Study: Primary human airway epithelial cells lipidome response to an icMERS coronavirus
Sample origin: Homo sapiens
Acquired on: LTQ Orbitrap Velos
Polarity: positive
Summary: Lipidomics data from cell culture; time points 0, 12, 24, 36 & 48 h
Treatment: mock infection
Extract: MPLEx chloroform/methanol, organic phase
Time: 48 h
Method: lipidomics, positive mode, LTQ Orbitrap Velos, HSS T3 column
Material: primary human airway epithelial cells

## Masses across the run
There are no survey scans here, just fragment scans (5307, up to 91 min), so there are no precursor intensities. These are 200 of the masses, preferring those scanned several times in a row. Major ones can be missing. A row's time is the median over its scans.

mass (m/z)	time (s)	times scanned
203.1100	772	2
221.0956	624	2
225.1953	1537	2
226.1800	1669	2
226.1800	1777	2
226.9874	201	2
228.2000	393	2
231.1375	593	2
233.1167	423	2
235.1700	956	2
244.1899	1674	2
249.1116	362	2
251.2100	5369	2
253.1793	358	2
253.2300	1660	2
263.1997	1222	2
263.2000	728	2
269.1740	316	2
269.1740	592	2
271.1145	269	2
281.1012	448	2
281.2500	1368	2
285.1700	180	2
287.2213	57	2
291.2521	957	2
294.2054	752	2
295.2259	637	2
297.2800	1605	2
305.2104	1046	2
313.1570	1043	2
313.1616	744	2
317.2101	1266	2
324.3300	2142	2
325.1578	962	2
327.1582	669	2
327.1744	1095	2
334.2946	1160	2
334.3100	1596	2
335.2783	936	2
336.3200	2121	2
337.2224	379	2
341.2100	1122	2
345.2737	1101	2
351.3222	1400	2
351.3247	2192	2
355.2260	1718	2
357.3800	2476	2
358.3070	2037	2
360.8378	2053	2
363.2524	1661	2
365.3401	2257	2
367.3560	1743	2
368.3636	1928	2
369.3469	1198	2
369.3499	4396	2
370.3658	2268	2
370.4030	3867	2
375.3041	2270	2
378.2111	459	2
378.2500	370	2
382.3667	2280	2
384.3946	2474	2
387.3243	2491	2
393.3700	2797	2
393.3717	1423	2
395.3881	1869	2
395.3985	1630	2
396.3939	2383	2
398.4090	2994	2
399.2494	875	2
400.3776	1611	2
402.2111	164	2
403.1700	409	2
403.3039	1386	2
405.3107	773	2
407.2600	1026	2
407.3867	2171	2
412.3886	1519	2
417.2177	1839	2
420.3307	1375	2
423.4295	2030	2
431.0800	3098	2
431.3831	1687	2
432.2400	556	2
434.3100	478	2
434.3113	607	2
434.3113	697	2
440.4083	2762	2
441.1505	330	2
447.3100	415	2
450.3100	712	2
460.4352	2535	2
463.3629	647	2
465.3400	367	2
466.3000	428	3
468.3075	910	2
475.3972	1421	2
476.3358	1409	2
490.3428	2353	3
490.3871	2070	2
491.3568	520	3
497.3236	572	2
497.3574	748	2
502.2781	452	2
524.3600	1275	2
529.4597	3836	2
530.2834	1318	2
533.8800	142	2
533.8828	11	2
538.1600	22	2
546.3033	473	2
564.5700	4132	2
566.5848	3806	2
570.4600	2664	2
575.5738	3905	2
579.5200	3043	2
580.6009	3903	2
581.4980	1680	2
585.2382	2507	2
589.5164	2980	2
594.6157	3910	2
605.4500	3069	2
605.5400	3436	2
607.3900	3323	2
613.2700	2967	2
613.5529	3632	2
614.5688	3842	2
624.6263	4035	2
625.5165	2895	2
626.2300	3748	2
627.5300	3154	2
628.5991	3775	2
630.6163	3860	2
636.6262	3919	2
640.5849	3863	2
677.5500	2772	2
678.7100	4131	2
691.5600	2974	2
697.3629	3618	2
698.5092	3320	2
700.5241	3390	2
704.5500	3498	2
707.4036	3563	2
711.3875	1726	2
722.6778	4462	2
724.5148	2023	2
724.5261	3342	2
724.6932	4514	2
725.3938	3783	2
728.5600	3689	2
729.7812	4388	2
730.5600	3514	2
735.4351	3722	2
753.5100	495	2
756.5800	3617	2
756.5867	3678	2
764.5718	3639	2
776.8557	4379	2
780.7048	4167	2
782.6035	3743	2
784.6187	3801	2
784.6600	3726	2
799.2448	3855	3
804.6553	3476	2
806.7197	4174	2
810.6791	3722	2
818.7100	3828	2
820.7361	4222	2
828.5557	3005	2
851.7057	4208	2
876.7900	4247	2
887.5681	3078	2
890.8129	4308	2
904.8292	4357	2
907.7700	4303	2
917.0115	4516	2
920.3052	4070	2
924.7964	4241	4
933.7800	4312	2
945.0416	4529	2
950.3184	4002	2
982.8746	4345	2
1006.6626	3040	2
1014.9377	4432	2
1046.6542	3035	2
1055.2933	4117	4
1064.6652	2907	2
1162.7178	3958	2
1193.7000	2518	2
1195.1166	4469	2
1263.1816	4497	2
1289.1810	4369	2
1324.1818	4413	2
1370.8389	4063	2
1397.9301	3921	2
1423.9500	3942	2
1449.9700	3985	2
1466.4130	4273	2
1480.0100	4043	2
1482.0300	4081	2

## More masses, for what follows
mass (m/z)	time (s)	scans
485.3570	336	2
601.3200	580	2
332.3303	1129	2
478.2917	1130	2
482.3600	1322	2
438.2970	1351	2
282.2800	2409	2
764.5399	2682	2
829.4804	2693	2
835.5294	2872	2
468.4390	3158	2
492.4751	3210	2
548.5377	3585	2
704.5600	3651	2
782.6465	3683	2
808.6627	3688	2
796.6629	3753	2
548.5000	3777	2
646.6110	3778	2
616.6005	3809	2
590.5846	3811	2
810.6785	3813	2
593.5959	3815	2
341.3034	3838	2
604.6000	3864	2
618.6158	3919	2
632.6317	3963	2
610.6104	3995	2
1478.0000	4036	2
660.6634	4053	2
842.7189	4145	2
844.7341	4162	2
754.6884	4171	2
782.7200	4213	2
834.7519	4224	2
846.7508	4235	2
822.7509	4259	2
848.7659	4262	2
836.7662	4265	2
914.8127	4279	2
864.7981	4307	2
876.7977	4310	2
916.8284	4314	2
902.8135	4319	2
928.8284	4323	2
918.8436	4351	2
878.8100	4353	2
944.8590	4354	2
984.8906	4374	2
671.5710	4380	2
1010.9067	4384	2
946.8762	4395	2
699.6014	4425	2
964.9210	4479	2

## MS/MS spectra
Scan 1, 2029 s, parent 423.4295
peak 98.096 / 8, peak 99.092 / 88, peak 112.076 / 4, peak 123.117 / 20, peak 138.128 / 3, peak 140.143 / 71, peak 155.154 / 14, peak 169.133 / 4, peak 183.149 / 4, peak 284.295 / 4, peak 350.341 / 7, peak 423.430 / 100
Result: [M+H]+ of C27H54N2O; a weak lead is N-(2,2,6,6-tetramethylpiperidin-4-yl)octadecanamide, CCCCCCCCCCCCCCCCCC(=O)NC1CC(C)(C)NC(C)(C)C1 or something close to it.
Peak assignments: 98.096 C6H12N+ | 99.092 C5H11N2+ | 112.076 C6H10NO+ | 123.117 C9H15+ | 140.143 C9H18N+ | 155.154 C9H19N2+ | 169.133 C9H17N2O+ | 183.149 C10H19N2O+ | 284.295 C18H38NO+ | 350.341 C23H44NO+ | 423.430 C27H55N2O+ (precursor)

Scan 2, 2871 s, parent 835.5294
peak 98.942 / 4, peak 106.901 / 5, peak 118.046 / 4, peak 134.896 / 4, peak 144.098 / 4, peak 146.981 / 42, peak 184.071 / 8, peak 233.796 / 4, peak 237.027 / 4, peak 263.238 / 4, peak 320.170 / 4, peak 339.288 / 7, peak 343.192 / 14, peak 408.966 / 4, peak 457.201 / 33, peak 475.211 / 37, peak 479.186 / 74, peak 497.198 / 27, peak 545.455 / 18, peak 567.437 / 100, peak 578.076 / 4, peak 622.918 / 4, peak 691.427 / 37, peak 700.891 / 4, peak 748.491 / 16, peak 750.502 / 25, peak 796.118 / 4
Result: Tentatively the lipid PI 34:2 (C43H79O13P, [M+H]+). Another ion of the same compound would help confirm this.
Peak assignments: 339.288 C21H39O3+ | 479.186 C17H36O13P+ | 545.455 C35H61O4+ | 567.437 C30H64O7P+ | 748.491 C39H73O11P+•

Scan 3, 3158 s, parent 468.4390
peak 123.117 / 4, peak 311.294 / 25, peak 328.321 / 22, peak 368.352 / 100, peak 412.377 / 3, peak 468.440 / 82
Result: [M+H]+ of C29H57NO3; a weak lead is CCCCCCCCCCCCCCCCCC(=O)OCCN1C(C)(C)CC(O)CC1(C)C or something close to it. Class: Fatty Acyls.
Peak assignments: 123.117 C9H15+ | 311.294 C20H39O2+ | 328.321 C20H42NO2+ | 368.352 C23H46NO2+ | 468.440 C29H58NO3+ (precursor)

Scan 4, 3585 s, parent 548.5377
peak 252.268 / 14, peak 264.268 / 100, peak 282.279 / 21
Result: The fragments point to ceramide: Cer 18:1;O2/18:0, C36H71NO3, [M+H-H2O]+.
Peak assignments: 252.268 C17H34N+ | 264.268 C18H34N+ | 282.279 C18H36NO+

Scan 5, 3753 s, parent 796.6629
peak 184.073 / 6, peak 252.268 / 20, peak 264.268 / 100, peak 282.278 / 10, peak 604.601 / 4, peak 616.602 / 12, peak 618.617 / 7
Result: [M+H]+ of HexCer 18:1;O2/23:1, C47H89NO8 (rule-based lipid annotation).
Peak assignments: 252.268 C17H34N+ | 264.268 C18H34N+ | 282.278 C18H36NO+ | 616.602 C41H78NO2+ | 618.617 C41H80NO2+

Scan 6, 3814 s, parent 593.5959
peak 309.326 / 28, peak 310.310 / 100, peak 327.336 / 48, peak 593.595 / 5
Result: Likely CCCCCCCCCCCCCCCCCC(=O)NCCNC(=O)CCCCCCCCCCCCCCCCC or a close isomer (C38H76N2O2, [M+H]+). Class: Fatty Acyls.
Peak assignments: 309.326 C20H41N2+ | 310.310 C20H40NO+ | 327.336 C20H43N2O+ | 593.595 C38H77N2O2+ (precursor)

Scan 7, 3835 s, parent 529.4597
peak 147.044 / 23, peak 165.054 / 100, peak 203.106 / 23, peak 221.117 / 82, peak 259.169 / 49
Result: [M+H]+ of C35H60O3; a weak lead is CCCCCCCCCCCCCCCCCCOC(=O)C=Cc1cc(C(C)(C)C)c(O)c(C(C)(C)C)c1 or something close to it. Class: Fatty Acyls.
Peak assignments: 147.044 C9H7O2+ | 165.054 C9H9O3+ | 203.106 C13H15O2+ | 221.117 C13H17O3+ | 259.169 C17H23O2+

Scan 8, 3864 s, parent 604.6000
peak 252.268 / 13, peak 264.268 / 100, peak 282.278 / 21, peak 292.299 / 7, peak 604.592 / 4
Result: ceramide; Cer 18:1;O2/22:0; C40H79NO3; [M+H-H2O]+.
Peak assignments: 252.268 C17H34N+ | 264.268 C18H34N+ | 282.278 C18H36NO+ | 292.299 C20H38N+

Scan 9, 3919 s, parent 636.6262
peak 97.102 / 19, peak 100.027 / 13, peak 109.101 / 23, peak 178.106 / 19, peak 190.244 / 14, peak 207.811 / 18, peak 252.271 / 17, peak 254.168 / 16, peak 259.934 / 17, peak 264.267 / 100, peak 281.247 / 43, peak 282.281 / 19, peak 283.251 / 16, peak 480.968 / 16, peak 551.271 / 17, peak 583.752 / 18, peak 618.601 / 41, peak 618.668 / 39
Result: [M+H]+ of Cer 41:1;O2, C41H81NO3.

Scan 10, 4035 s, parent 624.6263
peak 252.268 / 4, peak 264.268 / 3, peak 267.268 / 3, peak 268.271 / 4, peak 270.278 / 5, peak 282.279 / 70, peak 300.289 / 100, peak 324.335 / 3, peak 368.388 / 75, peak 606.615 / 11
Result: Probably Cer 40:0;O2, C40H81NO3, as [M+H]+.
Peak assignments: 252.268 C17H34N+ | 270.278 C17H36NO+ | 282.279 C18H36NO+ | 300.289 C18H38NO2+ | 368.388 C24H50NO+ | 606.615 C40H80NO2+

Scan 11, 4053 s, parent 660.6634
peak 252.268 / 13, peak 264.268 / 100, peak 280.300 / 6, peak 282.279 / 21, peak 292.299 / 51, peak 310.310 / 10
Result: Level 3: Cer 44:1;O2 | C44H87NO3 | [M+H-H2O]+.
Peak assignments: 252.268 C17H34N+ | 264.268 C18H34N+ | 280.300 C19H38N+ | 282.279 C18H36NO+ | 292.299 C20H38N+ | 310.310 C20H40NO+

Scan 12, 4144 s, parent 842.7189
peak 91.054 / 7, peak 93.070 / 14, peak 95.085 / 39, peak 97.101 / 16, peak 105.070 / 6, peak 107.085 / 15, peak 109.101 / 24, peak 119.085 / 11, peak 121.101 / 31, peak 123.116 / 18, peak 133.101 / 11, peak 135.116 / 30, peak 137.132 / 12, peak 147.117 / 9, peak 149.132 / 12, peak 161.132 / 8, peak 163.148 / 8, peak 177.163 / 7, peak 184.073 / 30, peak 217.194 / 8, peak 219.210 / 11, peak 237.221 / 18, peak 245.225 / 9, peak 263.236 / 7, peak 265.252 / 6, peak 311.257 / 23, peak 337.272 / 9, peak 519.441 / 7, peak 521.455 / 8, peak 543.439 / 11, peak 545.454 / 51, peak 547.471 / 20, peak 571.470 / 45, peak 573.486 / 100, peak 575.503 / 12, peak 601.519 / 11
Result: Level 3: TG 50:5 | C53H92O6 | [M+NH4]+. Sum composition; the individual chains are not resolved.
Peak assignments: 91.054 C7H7+ | 93.070 C7H9+ | 95.085 C7H11+ | 97.101 C7H13+ | 105.070 C8H9+ | 107.085 C8H11+ | 109.101 C8H13+ | 119.085 C9H11+ | 121.101 C9H13+ | 123.116 C9H15+ | 133.101 C10H13+ | 135.116 C10H15+ | 137.132 C10H17+ | 147.117 C11H15+ | 149.132 C11H17+ | 161.132 C12H17+ | 163.148 C12H19+ | 177.163 C13H21+ | 217.194 C16H25+ | 219.210 C16H27+ | 237.221 C16H29O+ | 245.225 C18H29+ | 263.236 C18H31O+ | 265.252 C18H33O+ | 311.257 C19H35O3+ | 337.272 C21H37O3+ | 519.441 C33H59O4+ | 521.455 C33H61O4+ | 543.439 C35H59O4+ | 545.454 C35H61O4+ | 547.471 C35H63O4+ | 571.470 C37H63O4+ | 573.486 C37H65O4+ | 575.503 C37H67O4+ | 601.519 C39H69O4+

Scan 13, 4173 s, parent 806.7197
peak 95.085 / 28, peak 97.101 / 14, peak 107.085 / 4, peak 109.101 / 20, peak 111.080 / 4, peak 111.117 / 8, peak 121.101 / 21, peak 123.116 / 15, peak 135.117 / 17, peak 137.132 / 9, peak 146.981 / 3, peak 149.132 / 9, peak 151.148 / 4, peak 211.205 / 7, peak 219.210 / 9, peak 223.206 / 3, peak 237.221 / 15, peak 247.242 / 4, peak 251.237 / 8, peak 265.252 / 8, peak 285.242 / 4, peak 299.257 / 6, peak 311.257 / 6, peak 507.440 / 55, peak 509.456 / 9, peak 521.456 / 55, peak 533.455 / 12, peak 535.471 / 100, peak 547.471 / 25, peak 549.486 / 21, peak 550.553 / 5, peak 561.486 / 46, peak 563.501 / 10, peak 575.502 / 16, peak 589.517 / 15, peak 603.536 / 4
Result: triacylglycerol; TG 47:2; C50H92O6; [M+NH4]+.
Peak assignments: 95.085 C7H11+ | 97.101 C7H13+ | 107.085 C8H11+ | 109.101 C8H13+ | 111.080 C7H11O+ | 111.117 C8H15+ | 121.101 C9H13+ | 123.116 C9H15+ | 135.117 C10H15+ | 137.132 C10H17+ | 149.132 C11H17+ | 211.205 C14H27O+ | 219.210 C16H27+ | 237.221 C16H29O+ | 251.237 C17H31O+ | 265.252 C18H33O+ | 299.257 C18H35O3+ | 311.257 C19H35O3+ | 507.440 C32H59O4+ | 509.456 C32H61O4+ | 521.456 C33H61O4+ | 533.455 C34H61O4+ | 535.471 C34H63O4+ | 547.471 C35H63O4+ | 549.486 C35H65O4+ | 550.553 C36H72NO2+ | 561.486 C36H65O4+ | 563.501 C36H67O4+ | 575.502 C37H67O4+ | 589.517 C38H69O4+ | 603.536 C39H71O4+

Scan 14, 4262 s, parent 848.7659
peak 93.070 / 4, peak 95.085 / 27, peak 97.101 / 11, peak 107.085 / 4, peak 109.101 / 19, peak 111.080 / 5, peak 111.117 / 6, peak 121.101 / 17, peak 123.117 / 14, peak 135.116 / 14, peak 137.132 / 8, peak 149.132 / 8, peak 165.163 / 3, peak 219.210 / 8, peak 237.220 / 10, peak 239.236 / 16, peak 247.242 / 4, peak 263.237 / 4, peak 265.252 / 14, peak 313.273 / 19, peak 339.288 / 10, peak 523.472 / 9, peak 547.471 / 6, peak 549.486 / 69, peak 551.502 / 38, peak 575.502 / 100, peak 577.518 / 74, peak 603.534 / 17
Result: Lipid: TG 50:2 (C53H98O6, [M+NH4]+).
Peak assignments: 95.085 C7H11+ | 97.101 C7H13+ | 109.101 C8H13+ | 111.080 C7H11O+ | 111.117 C8H15+ | 121.101 C9H13+ | 123.117 C9H15+ | 135.116 C10H15+ | 137.132 C10H17+ | 149.132 C11H17+ | 219.210 C16H27+ | 237.220 C16H29O+ | 239.236 C16H31O+ | 247.242 C18H31+ | 263.237 C18H31O+ | 265.252 C18H33O+ | 313.273 C19H37O3+ | 339.288 C21H39O3+ | 523.472 C33H63O4+ | 547.471 C35H63O4+ | 549.486 C35H65O4+ | 551.502 C35H67O4+ | 575.502 C37H67O4+ | 577.518 C37H69O4+ | 603.534 C39H71O4+

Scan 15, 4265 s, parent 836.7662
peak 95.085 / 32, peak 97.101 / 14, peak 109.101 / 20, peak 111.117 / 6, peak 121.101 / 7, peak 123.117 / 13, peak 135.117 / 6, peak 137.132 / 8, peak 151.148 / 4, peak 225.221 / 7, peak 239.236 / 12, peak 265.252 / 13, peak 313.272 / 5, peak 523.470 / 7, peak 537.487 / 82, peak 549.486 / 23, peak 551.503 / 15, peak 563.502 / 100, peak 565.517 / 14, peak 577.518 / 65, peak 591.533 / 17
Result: [M+NH4]+ of TG 49:1, C52H98O6 (rule-based lipid annotation).
Peak assignments: 95.085 C7H11+ | 97.101 C7H13+ | 109.101 C8H13+ | 111.117 C8H15+ | 121.101 C9H13+ | 123.117 C9H15+ | 135.117 C10H15+ | 137.132 C10H17+ | 151.148 C11H19+ | 225.221 C15H29O+ | 239.236 C16H31O+ | 265.252 C18H33O+ | 313.272 C19H37O3+ | 523.470 C33H63O4+ | 537.487 C34H65O4+ | 549.486 C35H65O4+ | 551.503 C35H67O4+ | 563.502 C36H67O4+ | 565.517 C36H69O4+ | 577.518 C37H69O4+ | 591.533 C38H71O4+

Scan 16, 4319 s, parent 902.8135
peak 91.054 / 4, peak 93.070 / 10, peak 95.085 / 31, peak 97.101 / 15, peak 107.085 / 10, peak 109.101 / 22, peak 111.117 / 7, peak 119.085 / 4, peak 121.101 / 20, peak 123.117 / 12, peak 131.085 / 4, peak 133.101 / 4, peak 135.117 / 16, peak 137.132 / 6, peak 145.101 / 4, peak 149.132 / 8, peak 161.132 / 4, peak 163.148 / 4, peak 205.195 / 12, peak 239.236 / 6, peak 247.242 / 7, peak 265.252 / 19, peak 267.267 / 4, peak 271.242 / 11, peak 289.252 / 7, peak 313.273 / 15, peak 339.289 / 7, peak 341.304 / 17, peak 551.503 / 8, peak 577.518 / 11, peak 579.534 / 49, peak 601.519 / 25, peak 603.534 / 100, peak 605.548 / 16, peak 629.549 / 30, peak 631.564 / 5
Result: [M+NH4]+ of TG 54:3, C57H104O6 (rule-based lipid annotation).
Peak assignments: 93.070 C7H9+ | 95.085 C7H11+ | 97.101 C7H13+ | 107.085 C8H11+ | 109.101 C8H13+ | 111.117 C8H15+ | 121.101 C9H13+ | 123.117 C9H15+ | 131.085 C10H11+ | 135.117 C10H15+ | 137.132 C10H17+ | 149.132 C11H17+ | 163.148 C12H19+ | 205.195 C15H25+ | 239.236 C16H31O+ | 247.242 C18H31+ | 265.252 C18H33O+ | 271.242 C20H31+ | 289.252 C20H33O+ | 313.273 C19H37O3+ | 339.289 C21H39O3+ | 341.304 C21H41O3+ | 551.503 C35H67O4+ | 577.518 C37H69O4+ | 579.534 C37H71O4+ | 601.519 C39H69O4+ | 603.534 C39H71O4+ | 605.548 C39H73O4+ | 629.549 C41H73O4+ | 631.564 C41H75O4+

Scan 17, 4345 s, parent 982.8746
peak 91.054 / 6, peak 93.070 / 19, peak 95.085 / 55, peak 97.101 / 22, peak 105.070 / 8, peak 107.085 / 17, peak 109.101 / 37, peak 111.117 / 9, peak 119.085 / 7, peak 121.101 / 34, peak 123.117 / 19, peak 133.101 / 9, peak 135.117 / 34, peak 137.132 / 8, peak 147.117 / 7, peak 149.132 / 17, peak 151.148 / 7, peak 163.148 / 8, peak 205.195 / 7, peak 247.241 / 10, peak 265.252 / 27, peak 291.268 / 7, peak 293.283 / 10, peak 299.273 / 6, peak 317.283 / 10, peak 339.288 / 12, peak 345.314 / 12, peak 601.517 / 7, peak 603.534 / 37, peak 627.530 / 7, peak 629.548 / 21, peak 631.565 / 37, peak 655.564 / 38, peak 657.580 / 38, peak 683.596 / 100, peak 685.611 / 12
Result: [M+NH4]+ of TG 60:5, C63H112O6 (rule-based lipid annotation).
Peak assignments: 91.054 C7H7+ | 93.070 C7H9+ | 95.085 C7H11+ | 97.101 C7H13+ | 105.070 C8H9+ | 107.085 C8H11+ | 109.101 C8H13+ | 111.117 C8H15+ | 119.085 C9H11+ | 121.101 C9H13+ | 123.117 C9H15+ | 133.101 C10H13+ | 135.117 C10H15+ | 137.132 C10H17+ | 147.117 C11H15+ | 149.132 C11H17+ | 151.148 C11H19+ | 163.148 C12H19+ | 205.195 C15H25+ | 247.241 C18H31+ | 265.252 C18H33O+ | 291.268 C20H35O+ | 293.283 C20H37O+ | 299.273 C22H35+ | 317.283 C22H37O+ | 339.288 C21H39O3+ | 345.314 C24H41O+ | 601.517 C39H69O4+ | 603.534 C39H71O4+ | 627.530 C41H71O4+ | 629.548 C41H73O4+ | 631.565 C41H75O4+ | 655.564 C43H75O4+ | 657.580 C43H77O4+ | 683.596 C45H79O4+ | 685.611 C45H81O4+

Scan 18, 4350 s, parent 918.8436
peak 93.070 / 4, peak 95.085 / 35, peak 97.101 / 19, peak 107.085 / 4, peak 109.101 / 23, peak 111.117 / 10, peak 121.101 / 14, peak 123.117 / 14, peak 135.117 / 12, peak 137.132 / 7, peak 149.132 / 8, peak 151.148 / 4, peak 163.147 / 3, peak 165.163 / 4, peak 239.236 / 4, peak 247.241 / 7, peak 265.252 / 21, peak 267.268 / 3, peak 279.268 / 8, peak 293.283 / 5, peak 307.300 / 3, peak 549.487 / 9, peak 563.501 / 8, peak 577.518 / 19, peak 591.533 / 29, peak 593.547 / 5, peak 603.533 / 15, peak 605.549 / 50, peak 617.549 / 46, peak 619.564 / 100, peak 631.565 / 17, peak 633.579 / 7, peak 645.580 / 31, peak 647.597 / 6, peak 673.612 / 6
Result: Lipid: TG 55:2 (C58H108O6, [M+NH4]+).
Peak assignments: 95.085 C7H11+ | 97.101 C7H13+ | 109.101 C8H13+ | 111.117 C8H15+ | 121.101 C9H13+ | 123.117 C9H15+ | 135.117 C10H15+ | 137.132 C10H17+ | 149.132 C11H17+ | 239.236 C16H31O+ | 247.241 C18H31+ | 265.252 C18H33O+ | 279.268 C19H35O+ | 293.283 C20H37O+ | 549.487 C35H65O4+ | 563.501 C36H67O4+ | 577.518 C37H69O4+ | 591.533 C38H71O4+ | 593.547 C38H73O4+ | 603.533 C39H71O4+ | 605.549 C39H73O4+ | 617.549 C40H73O4+ | 619.564 C40H75O4+ | 631.565 C41H75O4+ | 633.579 C41H77O4+ | 645.580 C42H77O4+ | 647.597 C42H79O4+ | 673.612 C44H81O4+

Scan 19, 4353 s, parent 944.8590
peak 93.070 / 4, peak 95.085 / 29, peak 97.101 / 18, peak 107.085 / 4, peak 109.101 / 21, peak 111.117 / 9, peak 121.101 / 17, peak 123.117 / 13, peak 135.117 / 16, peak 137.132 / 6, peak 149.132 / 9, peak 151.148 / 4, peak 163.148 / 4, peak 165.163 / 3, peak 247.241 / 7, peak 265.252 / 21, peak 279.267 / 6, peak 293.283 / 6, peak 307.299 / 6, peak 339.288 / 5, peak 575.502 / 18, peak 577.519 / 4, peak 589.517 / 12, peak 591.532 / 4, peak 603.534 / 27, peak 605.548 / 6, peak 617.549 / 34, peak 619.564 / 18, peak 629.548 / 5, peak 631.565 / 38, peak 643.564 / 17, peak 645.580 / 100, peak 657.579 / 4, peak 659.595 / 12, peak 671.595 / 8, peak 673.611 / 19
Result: Level 3: TG 57:3 | C60H110O6 | [M+NH4]+.
Peak assignments: 93.070 C7H9+ | 95.085 C7H11+ | 97.101 C7H13+ | 107.085 C8H11+ | 109.101 C8H13+ | 111.117 C8H15+ | 121.101 C9H13+ | 123.117 C9H15+ | 135.117 C10H15+ | 137.132 C10H17+ | 149.132 C11H17+ | 163.148 C12H19+ | 247.241 C18H31+ | 265.252 C18H33O+ | 279.267 C19H35O+ | 293.283 C20H37O+ | 307.299 C21H39O+ | 339.288 C21H39O3+ | 575.502 C37H67O4+ | 589.517 C38H69O4+ | 591.532 C38H71O4+ | 603.534 C39H71O4+ | 605.548 C39H73O4+ | 617.549 C40H73O4+ | 619.564 C40H75O4+ | 629.548 C41H73O4+ | 631.565 C41H75O4+ | 643.564 C42H75O4+ | 645.580 C42H77O4+ | 659.595 C43H79O4+ | 671.595 C44H79O4+ | 673.611 C44H81O4+

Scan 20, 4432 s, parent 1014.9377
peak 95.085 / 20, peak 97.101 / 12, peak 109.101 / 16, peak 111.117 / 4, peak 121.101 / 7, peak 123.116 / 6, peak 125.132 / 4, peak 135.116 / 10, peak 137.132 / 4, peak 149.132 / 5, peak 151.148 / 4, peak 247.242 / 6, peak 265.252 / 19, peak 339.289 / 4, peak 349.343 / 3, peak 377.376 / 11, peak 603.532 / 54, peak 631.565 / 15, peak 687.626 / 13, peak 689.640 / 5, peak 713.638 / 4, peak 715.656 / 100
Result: triacylglycerol; TG 62:3; C65H120O6; [M+NH4]+.
Peak assignments: 95.085 C7H11+ | 97.101 C7H13+ | 109.101 C8H13+ | 111.117 C8H15+ | 121.101 C9H13+ | 123.116 C9H15+ | 135.116 C10H15+ | 137.132 C10H17+ | 149.132 C11H17+ | 247.242 C18H31+ | 265.252 C18H33O+ | 377.376 C26H49O+ | 603.532 C39H71O4+ | 631.565 C41H75O4+ | 687.626 C45H83O4+ | 689.640 C45H85O4+ | 715.656 C47H87O4+

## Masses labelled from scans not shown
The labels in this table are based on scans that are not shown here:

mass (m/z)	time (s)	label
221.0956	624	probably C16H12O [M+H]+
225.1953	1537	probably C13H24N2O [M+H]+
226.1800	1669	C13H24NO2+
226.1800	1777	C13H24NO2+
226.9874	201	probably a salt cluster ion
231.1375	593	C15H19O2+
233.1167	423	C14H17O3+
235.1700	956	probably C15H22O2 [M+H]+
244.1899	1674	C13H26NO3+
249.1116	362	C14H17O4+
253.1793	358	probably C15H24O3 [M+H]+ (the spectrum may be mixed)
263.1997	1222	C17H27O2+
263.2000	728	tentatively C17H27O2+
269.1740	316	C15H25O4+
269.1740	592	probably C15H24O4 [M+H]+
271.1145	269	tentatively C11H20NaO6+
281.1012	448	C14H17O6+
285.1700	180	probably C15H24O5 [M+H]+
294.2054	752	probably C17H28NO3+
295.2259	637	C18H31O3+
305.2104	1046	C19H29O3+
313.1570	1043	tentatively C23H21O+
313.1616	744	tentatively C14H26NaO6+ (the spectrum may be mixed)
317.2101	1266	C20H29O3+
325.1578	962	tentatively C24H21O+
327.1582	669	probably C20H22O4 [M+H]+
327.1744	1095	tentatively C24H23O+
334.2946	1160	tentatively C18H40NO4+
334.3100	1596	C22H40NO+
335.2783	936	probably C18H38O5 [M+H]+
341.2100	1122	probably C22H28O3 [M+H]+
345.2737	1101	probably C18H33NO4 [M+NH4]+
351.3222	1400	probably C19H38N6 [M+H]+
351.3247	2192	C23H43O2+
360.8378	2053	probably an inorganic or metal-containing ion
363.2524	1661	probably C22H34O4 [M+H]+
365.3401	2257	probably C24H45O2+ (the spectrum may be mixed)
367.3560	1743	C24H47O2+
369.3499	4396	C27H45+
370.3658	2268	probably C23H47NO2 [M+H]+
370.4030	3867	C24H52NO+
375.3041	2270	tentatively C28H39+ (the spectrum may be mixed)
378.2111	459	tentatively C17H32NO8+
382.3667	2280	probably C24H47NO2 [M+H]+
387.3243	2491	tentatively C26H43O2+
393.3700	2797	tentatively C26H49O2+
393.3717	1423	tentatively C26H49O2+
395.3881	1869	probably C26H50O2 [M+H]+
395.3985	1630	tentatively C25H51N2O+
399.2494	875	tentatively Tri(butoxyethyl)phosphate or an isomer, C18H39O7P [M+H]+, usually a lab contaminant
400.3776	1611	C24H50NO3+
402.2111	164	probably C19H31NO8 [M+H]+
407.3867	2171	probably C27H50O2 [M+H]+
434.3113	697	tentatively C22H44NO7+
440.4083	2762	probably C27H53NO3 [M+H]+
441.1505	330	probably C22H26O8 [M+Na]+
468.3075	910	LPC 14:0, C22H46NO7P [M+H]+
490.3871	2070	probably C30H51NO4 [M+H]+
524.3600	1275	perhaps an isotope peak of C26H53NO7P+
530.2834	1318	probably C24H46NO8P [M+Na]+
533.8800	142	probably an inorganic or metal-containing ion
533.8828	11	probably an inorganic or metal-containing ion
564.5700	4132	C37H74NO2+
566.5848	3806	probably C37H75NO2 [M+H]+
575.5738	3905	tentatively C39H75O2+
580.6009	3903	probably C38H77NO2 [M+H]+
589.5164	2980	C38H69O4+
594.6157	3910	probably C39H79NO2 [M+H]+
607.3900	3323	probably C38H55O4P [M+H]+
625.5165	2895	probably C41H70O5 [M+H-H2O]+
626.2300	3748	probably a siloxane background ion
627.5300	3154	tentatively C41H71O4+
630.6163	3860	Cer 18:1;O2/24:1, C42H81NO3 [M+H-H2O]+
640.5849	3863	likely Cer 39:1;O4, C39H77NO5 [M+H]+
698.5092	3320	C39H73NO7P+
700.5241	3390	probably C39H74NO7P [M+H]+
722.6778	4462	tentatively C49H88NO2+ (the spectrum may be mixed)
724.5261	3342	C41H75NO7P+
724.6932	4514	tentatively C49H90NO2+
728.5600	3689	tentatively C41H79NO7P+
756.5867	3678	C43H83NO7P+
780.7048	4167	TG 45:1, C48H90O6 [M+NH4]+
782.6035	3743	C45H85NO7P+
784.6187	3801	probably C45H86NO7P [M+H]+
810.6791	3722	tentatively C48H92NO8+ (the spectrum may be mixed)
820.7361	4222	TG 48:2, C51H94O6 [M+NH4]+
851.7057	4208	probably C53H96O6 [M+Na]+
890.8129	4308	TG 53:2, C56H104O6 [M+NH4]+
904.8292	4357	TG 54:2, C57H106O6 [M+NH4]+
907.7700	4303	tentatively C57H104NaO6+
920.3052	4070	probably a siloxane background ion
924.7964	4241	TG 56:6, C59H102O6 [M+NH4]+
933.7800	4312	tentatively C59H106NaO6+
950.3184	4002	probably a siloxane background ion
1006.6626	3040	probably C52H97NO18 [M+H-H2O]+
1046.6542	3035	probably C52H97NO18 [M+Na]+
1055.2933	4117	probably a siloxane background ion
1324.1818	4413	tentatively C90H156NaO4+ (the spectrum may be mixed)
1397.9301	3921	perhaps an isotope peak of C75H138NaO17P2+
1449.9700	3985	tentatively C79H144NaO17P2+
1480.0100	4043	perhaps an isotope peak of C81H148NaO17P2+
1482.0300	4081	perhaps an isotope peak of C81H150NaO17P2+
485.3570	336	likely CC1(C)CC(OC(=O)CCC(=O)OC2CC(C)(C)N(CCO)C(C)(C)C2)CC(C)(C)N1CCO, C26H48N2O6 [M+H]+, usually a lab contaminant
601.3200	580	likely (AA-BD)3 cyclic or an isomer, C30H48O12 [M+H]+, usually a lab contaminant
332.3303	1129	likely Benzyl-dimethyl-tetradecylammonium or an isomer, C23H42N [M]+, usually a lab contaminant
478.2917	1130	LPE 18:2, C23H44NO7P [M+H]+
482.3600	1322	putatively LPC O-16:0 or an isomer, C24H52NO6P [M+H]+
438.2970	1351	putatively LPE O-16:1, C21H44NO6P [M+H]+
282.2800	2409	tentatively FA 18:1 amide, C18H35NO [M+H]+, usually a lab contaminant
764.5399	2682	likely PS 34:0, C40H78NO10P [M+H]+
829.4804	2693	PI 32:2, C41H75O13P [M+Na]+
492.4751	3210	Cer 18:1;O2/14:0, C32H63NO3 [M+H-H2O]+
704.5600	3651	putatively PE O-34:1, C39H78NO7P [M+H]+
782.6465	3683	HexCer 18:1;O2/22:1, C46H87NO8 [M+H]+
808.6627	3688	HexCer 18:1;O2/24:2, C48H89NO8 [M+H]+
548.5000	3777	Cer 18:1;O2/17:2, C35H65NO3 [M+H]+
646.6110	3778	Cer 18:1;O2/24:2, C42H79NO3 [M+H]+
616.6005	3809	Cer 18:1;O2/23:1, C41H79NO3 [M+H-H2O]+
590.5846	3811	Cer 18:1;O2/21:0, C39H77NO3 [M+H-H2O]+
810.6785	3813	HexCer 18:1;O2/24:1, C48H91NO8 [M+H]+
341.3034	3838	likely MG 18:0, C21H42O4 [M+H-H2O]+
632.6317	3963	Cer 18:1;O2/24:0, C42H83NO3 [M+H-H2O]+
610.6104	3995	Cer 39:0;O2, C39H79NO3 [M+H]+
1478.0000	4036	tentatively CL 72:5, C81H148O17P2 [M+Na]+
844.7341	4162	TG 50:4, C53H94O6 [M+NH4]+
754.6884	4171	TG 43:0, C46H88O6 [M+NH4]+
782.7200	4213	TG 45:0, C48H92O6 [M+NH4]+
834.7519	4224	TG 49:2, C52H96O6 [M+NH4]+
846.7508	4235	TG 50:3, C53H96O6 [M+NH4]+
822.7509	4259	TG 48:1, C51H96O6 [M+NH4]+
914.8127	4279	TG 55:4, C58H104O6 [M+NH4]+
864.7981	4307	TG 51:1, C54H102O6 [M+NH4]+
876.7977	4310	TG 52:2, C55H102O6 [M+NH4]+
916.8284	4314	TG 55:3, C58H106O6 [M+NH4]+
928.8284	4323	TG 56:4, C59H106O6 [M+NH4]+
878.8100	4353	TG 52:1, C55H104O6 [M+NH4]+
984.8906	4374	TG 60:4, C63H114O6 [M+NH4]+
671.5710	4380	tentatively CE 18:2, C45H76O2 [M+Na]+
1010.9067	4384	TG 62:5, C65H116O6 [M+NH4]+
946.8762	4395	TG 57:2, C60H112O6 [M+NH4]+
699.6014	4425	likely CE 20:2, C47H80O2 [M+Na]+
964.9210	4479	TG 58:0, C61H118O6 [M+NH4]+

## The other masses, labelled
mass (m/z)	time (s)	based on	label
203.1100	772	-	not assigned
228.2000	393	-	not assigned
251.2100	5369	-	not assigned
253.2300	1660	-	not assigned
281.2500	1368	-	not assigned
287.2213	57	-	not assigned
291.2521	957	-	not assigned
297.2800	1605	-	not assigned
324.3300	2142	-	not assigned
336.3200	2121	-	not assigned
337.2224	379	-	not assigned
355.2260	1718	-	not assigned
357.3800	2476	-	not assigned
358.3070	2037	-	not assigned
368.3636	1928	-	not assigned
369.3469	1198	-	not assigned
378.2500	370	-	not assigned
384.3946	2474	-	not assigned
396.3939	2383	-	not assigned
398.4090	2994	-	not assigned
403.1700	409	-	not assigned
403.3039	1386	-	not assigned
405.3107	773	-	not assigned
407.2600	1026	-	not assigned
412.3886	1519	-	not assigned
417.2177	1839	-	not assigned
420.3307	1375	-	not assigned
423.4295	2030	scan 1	tentatively N-(2,2,6,6-tetramethylpiperidin-4-yl)octadecanamide or an isomer, C27H54N2O [M+H]+, usually a lab contaminant
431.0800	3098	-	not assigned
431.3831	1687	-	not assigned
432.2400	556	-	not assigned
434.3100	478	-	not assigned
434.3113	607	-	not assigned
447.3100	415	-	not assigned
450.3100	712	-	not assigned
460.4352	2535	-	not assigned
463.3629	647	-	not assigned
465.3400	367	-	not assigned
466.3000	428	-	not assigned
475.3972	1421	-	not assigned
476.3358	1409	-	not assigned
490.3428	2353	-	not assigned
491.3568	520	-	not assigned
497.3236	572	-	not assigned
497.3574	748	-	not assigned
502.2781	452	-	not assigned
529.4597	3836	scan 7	tentatively CCCCCCCCCCCCCCCCCCOC(=O)C=Cc1cc(C(C)(C)C)c(O)c(C(C)(C)C)c1 or an isomer, C35H60O3 [M+H]+, usually a lab contaminant
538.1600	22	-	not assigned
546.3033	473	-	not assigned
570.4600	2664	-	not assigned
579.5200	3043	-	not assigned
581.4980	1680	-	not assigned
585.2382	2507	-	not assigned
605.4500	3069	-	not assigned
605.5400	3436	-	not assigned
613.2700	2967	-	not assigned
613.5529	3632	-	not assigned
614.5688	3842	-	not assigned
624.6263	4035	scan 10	likely Cer 40:0;O2, C40H81NO3 [M+H]+
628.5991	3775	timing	probably [M+H-H2O]+ of the molecule that gives 646.6110 (Cer 18:1;O2/24:2)
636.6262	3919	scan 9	likely Cer 41:1;O2, C41H81NO3 [M+H]+
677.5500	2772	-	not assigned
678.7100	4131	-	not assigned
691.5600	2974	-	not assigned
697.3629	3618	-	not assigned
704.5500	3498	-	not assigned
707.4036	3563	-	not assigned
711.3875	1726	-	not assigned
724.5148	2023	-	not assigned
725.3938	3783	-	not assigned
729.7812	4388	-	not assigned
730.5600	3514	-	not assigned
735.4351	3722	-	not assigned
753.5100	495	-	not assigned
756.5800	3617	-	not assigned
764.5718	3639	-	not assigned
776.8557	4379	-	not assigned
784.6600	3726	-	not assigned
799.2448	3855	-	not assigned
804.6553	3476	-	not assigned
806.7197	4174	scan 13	TG 47:2, C50H92O6 [M+NH4]+
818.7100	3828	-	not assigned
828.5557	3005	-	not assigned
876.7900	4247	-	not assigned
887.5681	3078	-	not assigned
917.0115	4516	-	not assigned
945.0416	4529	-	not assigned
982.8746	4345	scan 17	TG 60:5, C63H112O6 [M+NH4]+
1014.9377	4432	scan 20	TG 62:3, C65H120O6 [M+NH4]+
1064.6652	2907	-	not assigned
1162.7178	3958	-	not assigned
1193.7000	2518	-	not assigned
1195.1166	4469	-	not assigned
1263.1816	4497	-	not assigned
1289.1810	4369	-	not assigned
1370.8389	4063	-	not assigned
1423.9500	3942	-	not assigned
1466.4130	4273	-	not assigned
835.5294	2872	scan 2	tentatively PI 34:2, C43H79O13P [M+H]+
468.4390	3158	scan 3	tentatively CCCCCCCCCCCCCCCCCC(=O)OCCN1C(C)(C)CC(O)CC1(C)C or an isomer, C29H57NO3 [M+H]+, usually a lab contaminant
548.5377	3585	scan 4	Cer 18:1;O2/18:0, C36H71NO3 [M+H-H2O]+
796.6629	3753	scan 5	HexCer 18:1;O2/23:1, C47H89NO8 [M+H]+
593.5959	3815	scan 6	likely CCCCCCCCCCCCCCCCCC(=O)NCCNC(=O)CCCCCCCCCCCCCCCCC or an isomer, C38H76N2O2 [M+H]+, usually a lab contaminant
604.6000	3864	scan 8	Cer 18:1;O2/22:0, C40H79NO3 [M+H-H2O]+
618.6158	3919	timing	probably [M+H-H2O]+ of the molecule that gives 636.6262 (likely Cer 41:1;O2)
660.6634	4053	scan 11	Cer 44:1;O2, C44H87NO3 [M+H-H2O]+
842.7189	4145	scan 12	TG 50:5, C53H92O6 [M+NH4]+
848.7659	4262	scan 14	TG 50:2, C53H98O6 [M+NH4]+
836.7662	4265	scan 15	TG 49:1, C52H98O6 [M+NH4]+
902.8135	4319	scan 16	TG 54:3, C57H104O6 [M+NH4]+
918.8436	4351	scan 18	TG 55:2, C58H108O6 [M+NH4]+
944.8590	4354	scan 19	TG 57:3, C60H110O6 [M+NH4]+

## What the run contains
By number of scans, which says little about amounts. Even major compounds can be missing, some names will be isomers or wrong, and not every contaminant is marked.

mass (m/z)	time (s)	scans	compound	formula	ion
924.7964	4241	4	TG 56:6	C59H102O6	[M+NH4]+
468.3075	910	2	LPC 14:0	C22H46NO7P	[M+H]+
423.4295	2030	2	tentatively N-(2,2,6,6-tetramethylpiperidin-4-yl)octadecanamide or an isomer, usually a lab contaminant	C27H54N2O	[M+H]+
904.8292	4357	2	TG 54:2	C57H106O6	[M+NH4]+
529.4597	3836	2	tentatively CCCCCCCCCCCCCCCCCCOC(=O)C=Cc1cc(C(C)(C)C)c(O)c(C(C)(C)C)c1 or an isomer, usually a lab contaminant	C35H60O3	[M+H]+
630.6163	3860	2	Cer 18:1;O2/24:1	C42H81NO3	[M+H-H2O]+
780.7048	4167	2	TG 45:1	C48H90O6	[M+NH4]+
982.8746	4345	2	TG 60:5	C63H112O6	[M+NH4]+
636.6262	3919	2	likely Cer 41:1;O2	C41H81NO3	[M+H]+
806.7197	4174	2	TG 47:2	C50H92O6	[M+NH4]+
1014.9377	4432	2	TG 62:3	C65H120O6	[M+NH4]+
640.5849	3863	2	likely Cer 39:1;O4	C39H77NO5	[M+H]+
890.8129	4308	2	TG 53:2	C56H104O6	[M+NH4]+
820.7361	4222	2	TG 48:2	C51H94O6	[M+NH4]+
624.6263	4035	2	likely Cer 40:0;O2	C40H81NO3	[M+H]+
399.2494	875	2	tentatively Tri(butoxyethyl)phosphate or an isomer, usually a lab contaminant	C18H39O7P	[M+H]+
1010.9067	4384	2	TG 62:5	C65H116O6	[M+NH4]+
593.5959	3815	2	likely CCCCCCCCCCCCCCCCCC(=O)NCCNC(=O)CCCCCCCCCCCCCCCCC or an isomer, usually a lab contaminant	C38H76N2O2	[M+H]+
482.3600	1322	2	putatively LPC O-16:0 or an isomer	C24H52NO6P	[M+H]+
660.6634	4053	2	Cer 44:1;O2	C44H87NO3	[M+H-H2O]+
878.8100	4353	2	TG 52:1	C55H104O6	[M+NH4]+
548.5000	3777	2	Cer 18:1;O2/17:2	C35H65NO3	[M+H]+
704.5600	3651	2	putatively PE O-34:1	C39H78NO7P	[M+H]+
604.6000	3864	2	Cer 18:1;O2/22:0	C40H79NO3	[M+H-H2O]+
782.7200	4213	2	TG 45:0	C48H92O6	[M+NH4]+
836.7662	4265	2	TG 49:1	C52H98O6	[M+NH4]+
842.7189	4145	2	TG 50:5	C53H92O6	[M+NH4]+
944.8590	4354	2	TG 57:3	C60H110O6	[M+NH4]+
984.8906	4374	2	TG 60:4	C63H114O6	[M+NH4]+
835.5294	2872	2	tentatively PI 34:2	C43H79O13P	[M+H]+
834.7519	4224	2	TG 49:2	C52H96O6	[M+NH4]+
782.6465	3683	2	HexCer 18:1;O2/22:1	C46H87NO8	[M+H]+
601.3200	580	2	likely (AA-BD)3 cyclic or an isomer, usually a lab contaminant	C30H48O12	[M+H]+
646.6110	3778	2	Cer 18:1;O2/24:2	C42H79NO3	[M+H]+
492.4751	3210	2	Cer 18:1;O2/14:0	C32H63NO3	[M+H-H2O]+
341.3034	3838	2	likely MG 18:0	C21H42O4	[M+H-H2O]+
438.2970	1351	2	putatively LPE O-16:1	C21H44NO6P	[M+H]+
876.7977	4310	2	TG 52:2	C55H102O6	[M+NH4]+
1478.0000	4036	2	tentatively CL 72:5	C81H148O17P2	[M+Na]+
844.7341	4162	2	TG 50:4	C53H94O6	[M+NH4]+
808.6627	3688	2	HexCer 18:1;O2/24:2	C48H89NO8	[M+H]+
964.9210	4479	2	TG 58:0	C61H118O6	[M+NH4]+
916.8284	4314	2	TG 55:3	C58H106O6	[M+NH4]+
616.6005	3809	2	Cer 18:1;O2/23:1	C41H79NO3	[M+H-H2O]+
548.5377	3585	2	Cer 18:1;O2/18:0	C36H71NO3	[M+H-H2O]+
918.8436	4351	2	TG 55:2	C58H108O6	[M+NH4]+
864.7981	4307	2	TG 51:1	C54H102O6	[M+NH4]+
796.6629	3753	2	HexCer 18:1;O2/23:1	C47H89NO8	[M+H]+
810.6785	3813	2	HexCer 18:1;O2/24:1	C48H91NO8	[M+H]+
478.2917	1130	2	LPE 18:2	C23H44NO7P	[M+H]+
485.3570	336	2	likely CC1(C)CC(OC(=O)CCC(=O)OC2CC(C)(C)N(CCO)C(C)(C)C2)CC(C)(C)N1CCO, usually a lab contaminant	C26H48N2O6	[M+H]+
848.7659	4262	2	TG 50:2	C53H98O6	[M+NH4]+
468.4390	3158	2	tentatively CCCCCCCCCCCCCCCCCC(=O)OCCN1C(C)(C)CC(O)CC1(C)C or an isomer, usually a lab contaminant	C29H57NO3	[M+H]+
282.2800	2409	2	tentatively FA 18:1 amide, usually a lab contaminant	C18H35NO	[M+H]+
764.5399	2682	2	likely PS 34:0	C40H78NO10P	[M+H]+
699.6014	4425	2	likely CE 20:2	C47H80O2	[M+Na]+
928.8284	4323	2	TG 56:4	C59H106O6	[M+NH4]+
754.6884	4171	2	TG 43:0	C46H88O6	[M+NH4]+
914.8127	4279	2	TG 55:4	C58H104O6	[M+NH4]+
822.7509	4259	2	TG 48:1	C51H96O6	[M+NH4]+
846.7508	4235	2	TG 50:3	C53H96O6	[M+NH4]+
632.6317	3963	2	Cer 18:1;O2/24:0	C42H83NO3	[M+H-H2O]+
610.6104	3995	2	Cer 39:0;O2	C39H79NO3	[M+H]+
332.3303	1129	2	likely Benzyl-dimethyl-tetradecylammonium or an isomer, usually a lab contaminant	C23H42N	[M]+
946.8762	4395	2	TG 57:2	C60H112O6	[M+NH4]+
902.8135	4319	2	TG 54:3	C57H104O6	[M+NH4]+
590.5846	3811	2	Cer 18:1;O2/21:0	C39H77NO3	[M+H-H2O]+
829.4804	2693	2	PI 32:2	C41H75O13P	[M+Na]+
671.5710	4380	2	tentatively CE 18:2	C45H76O2	[M+Na]+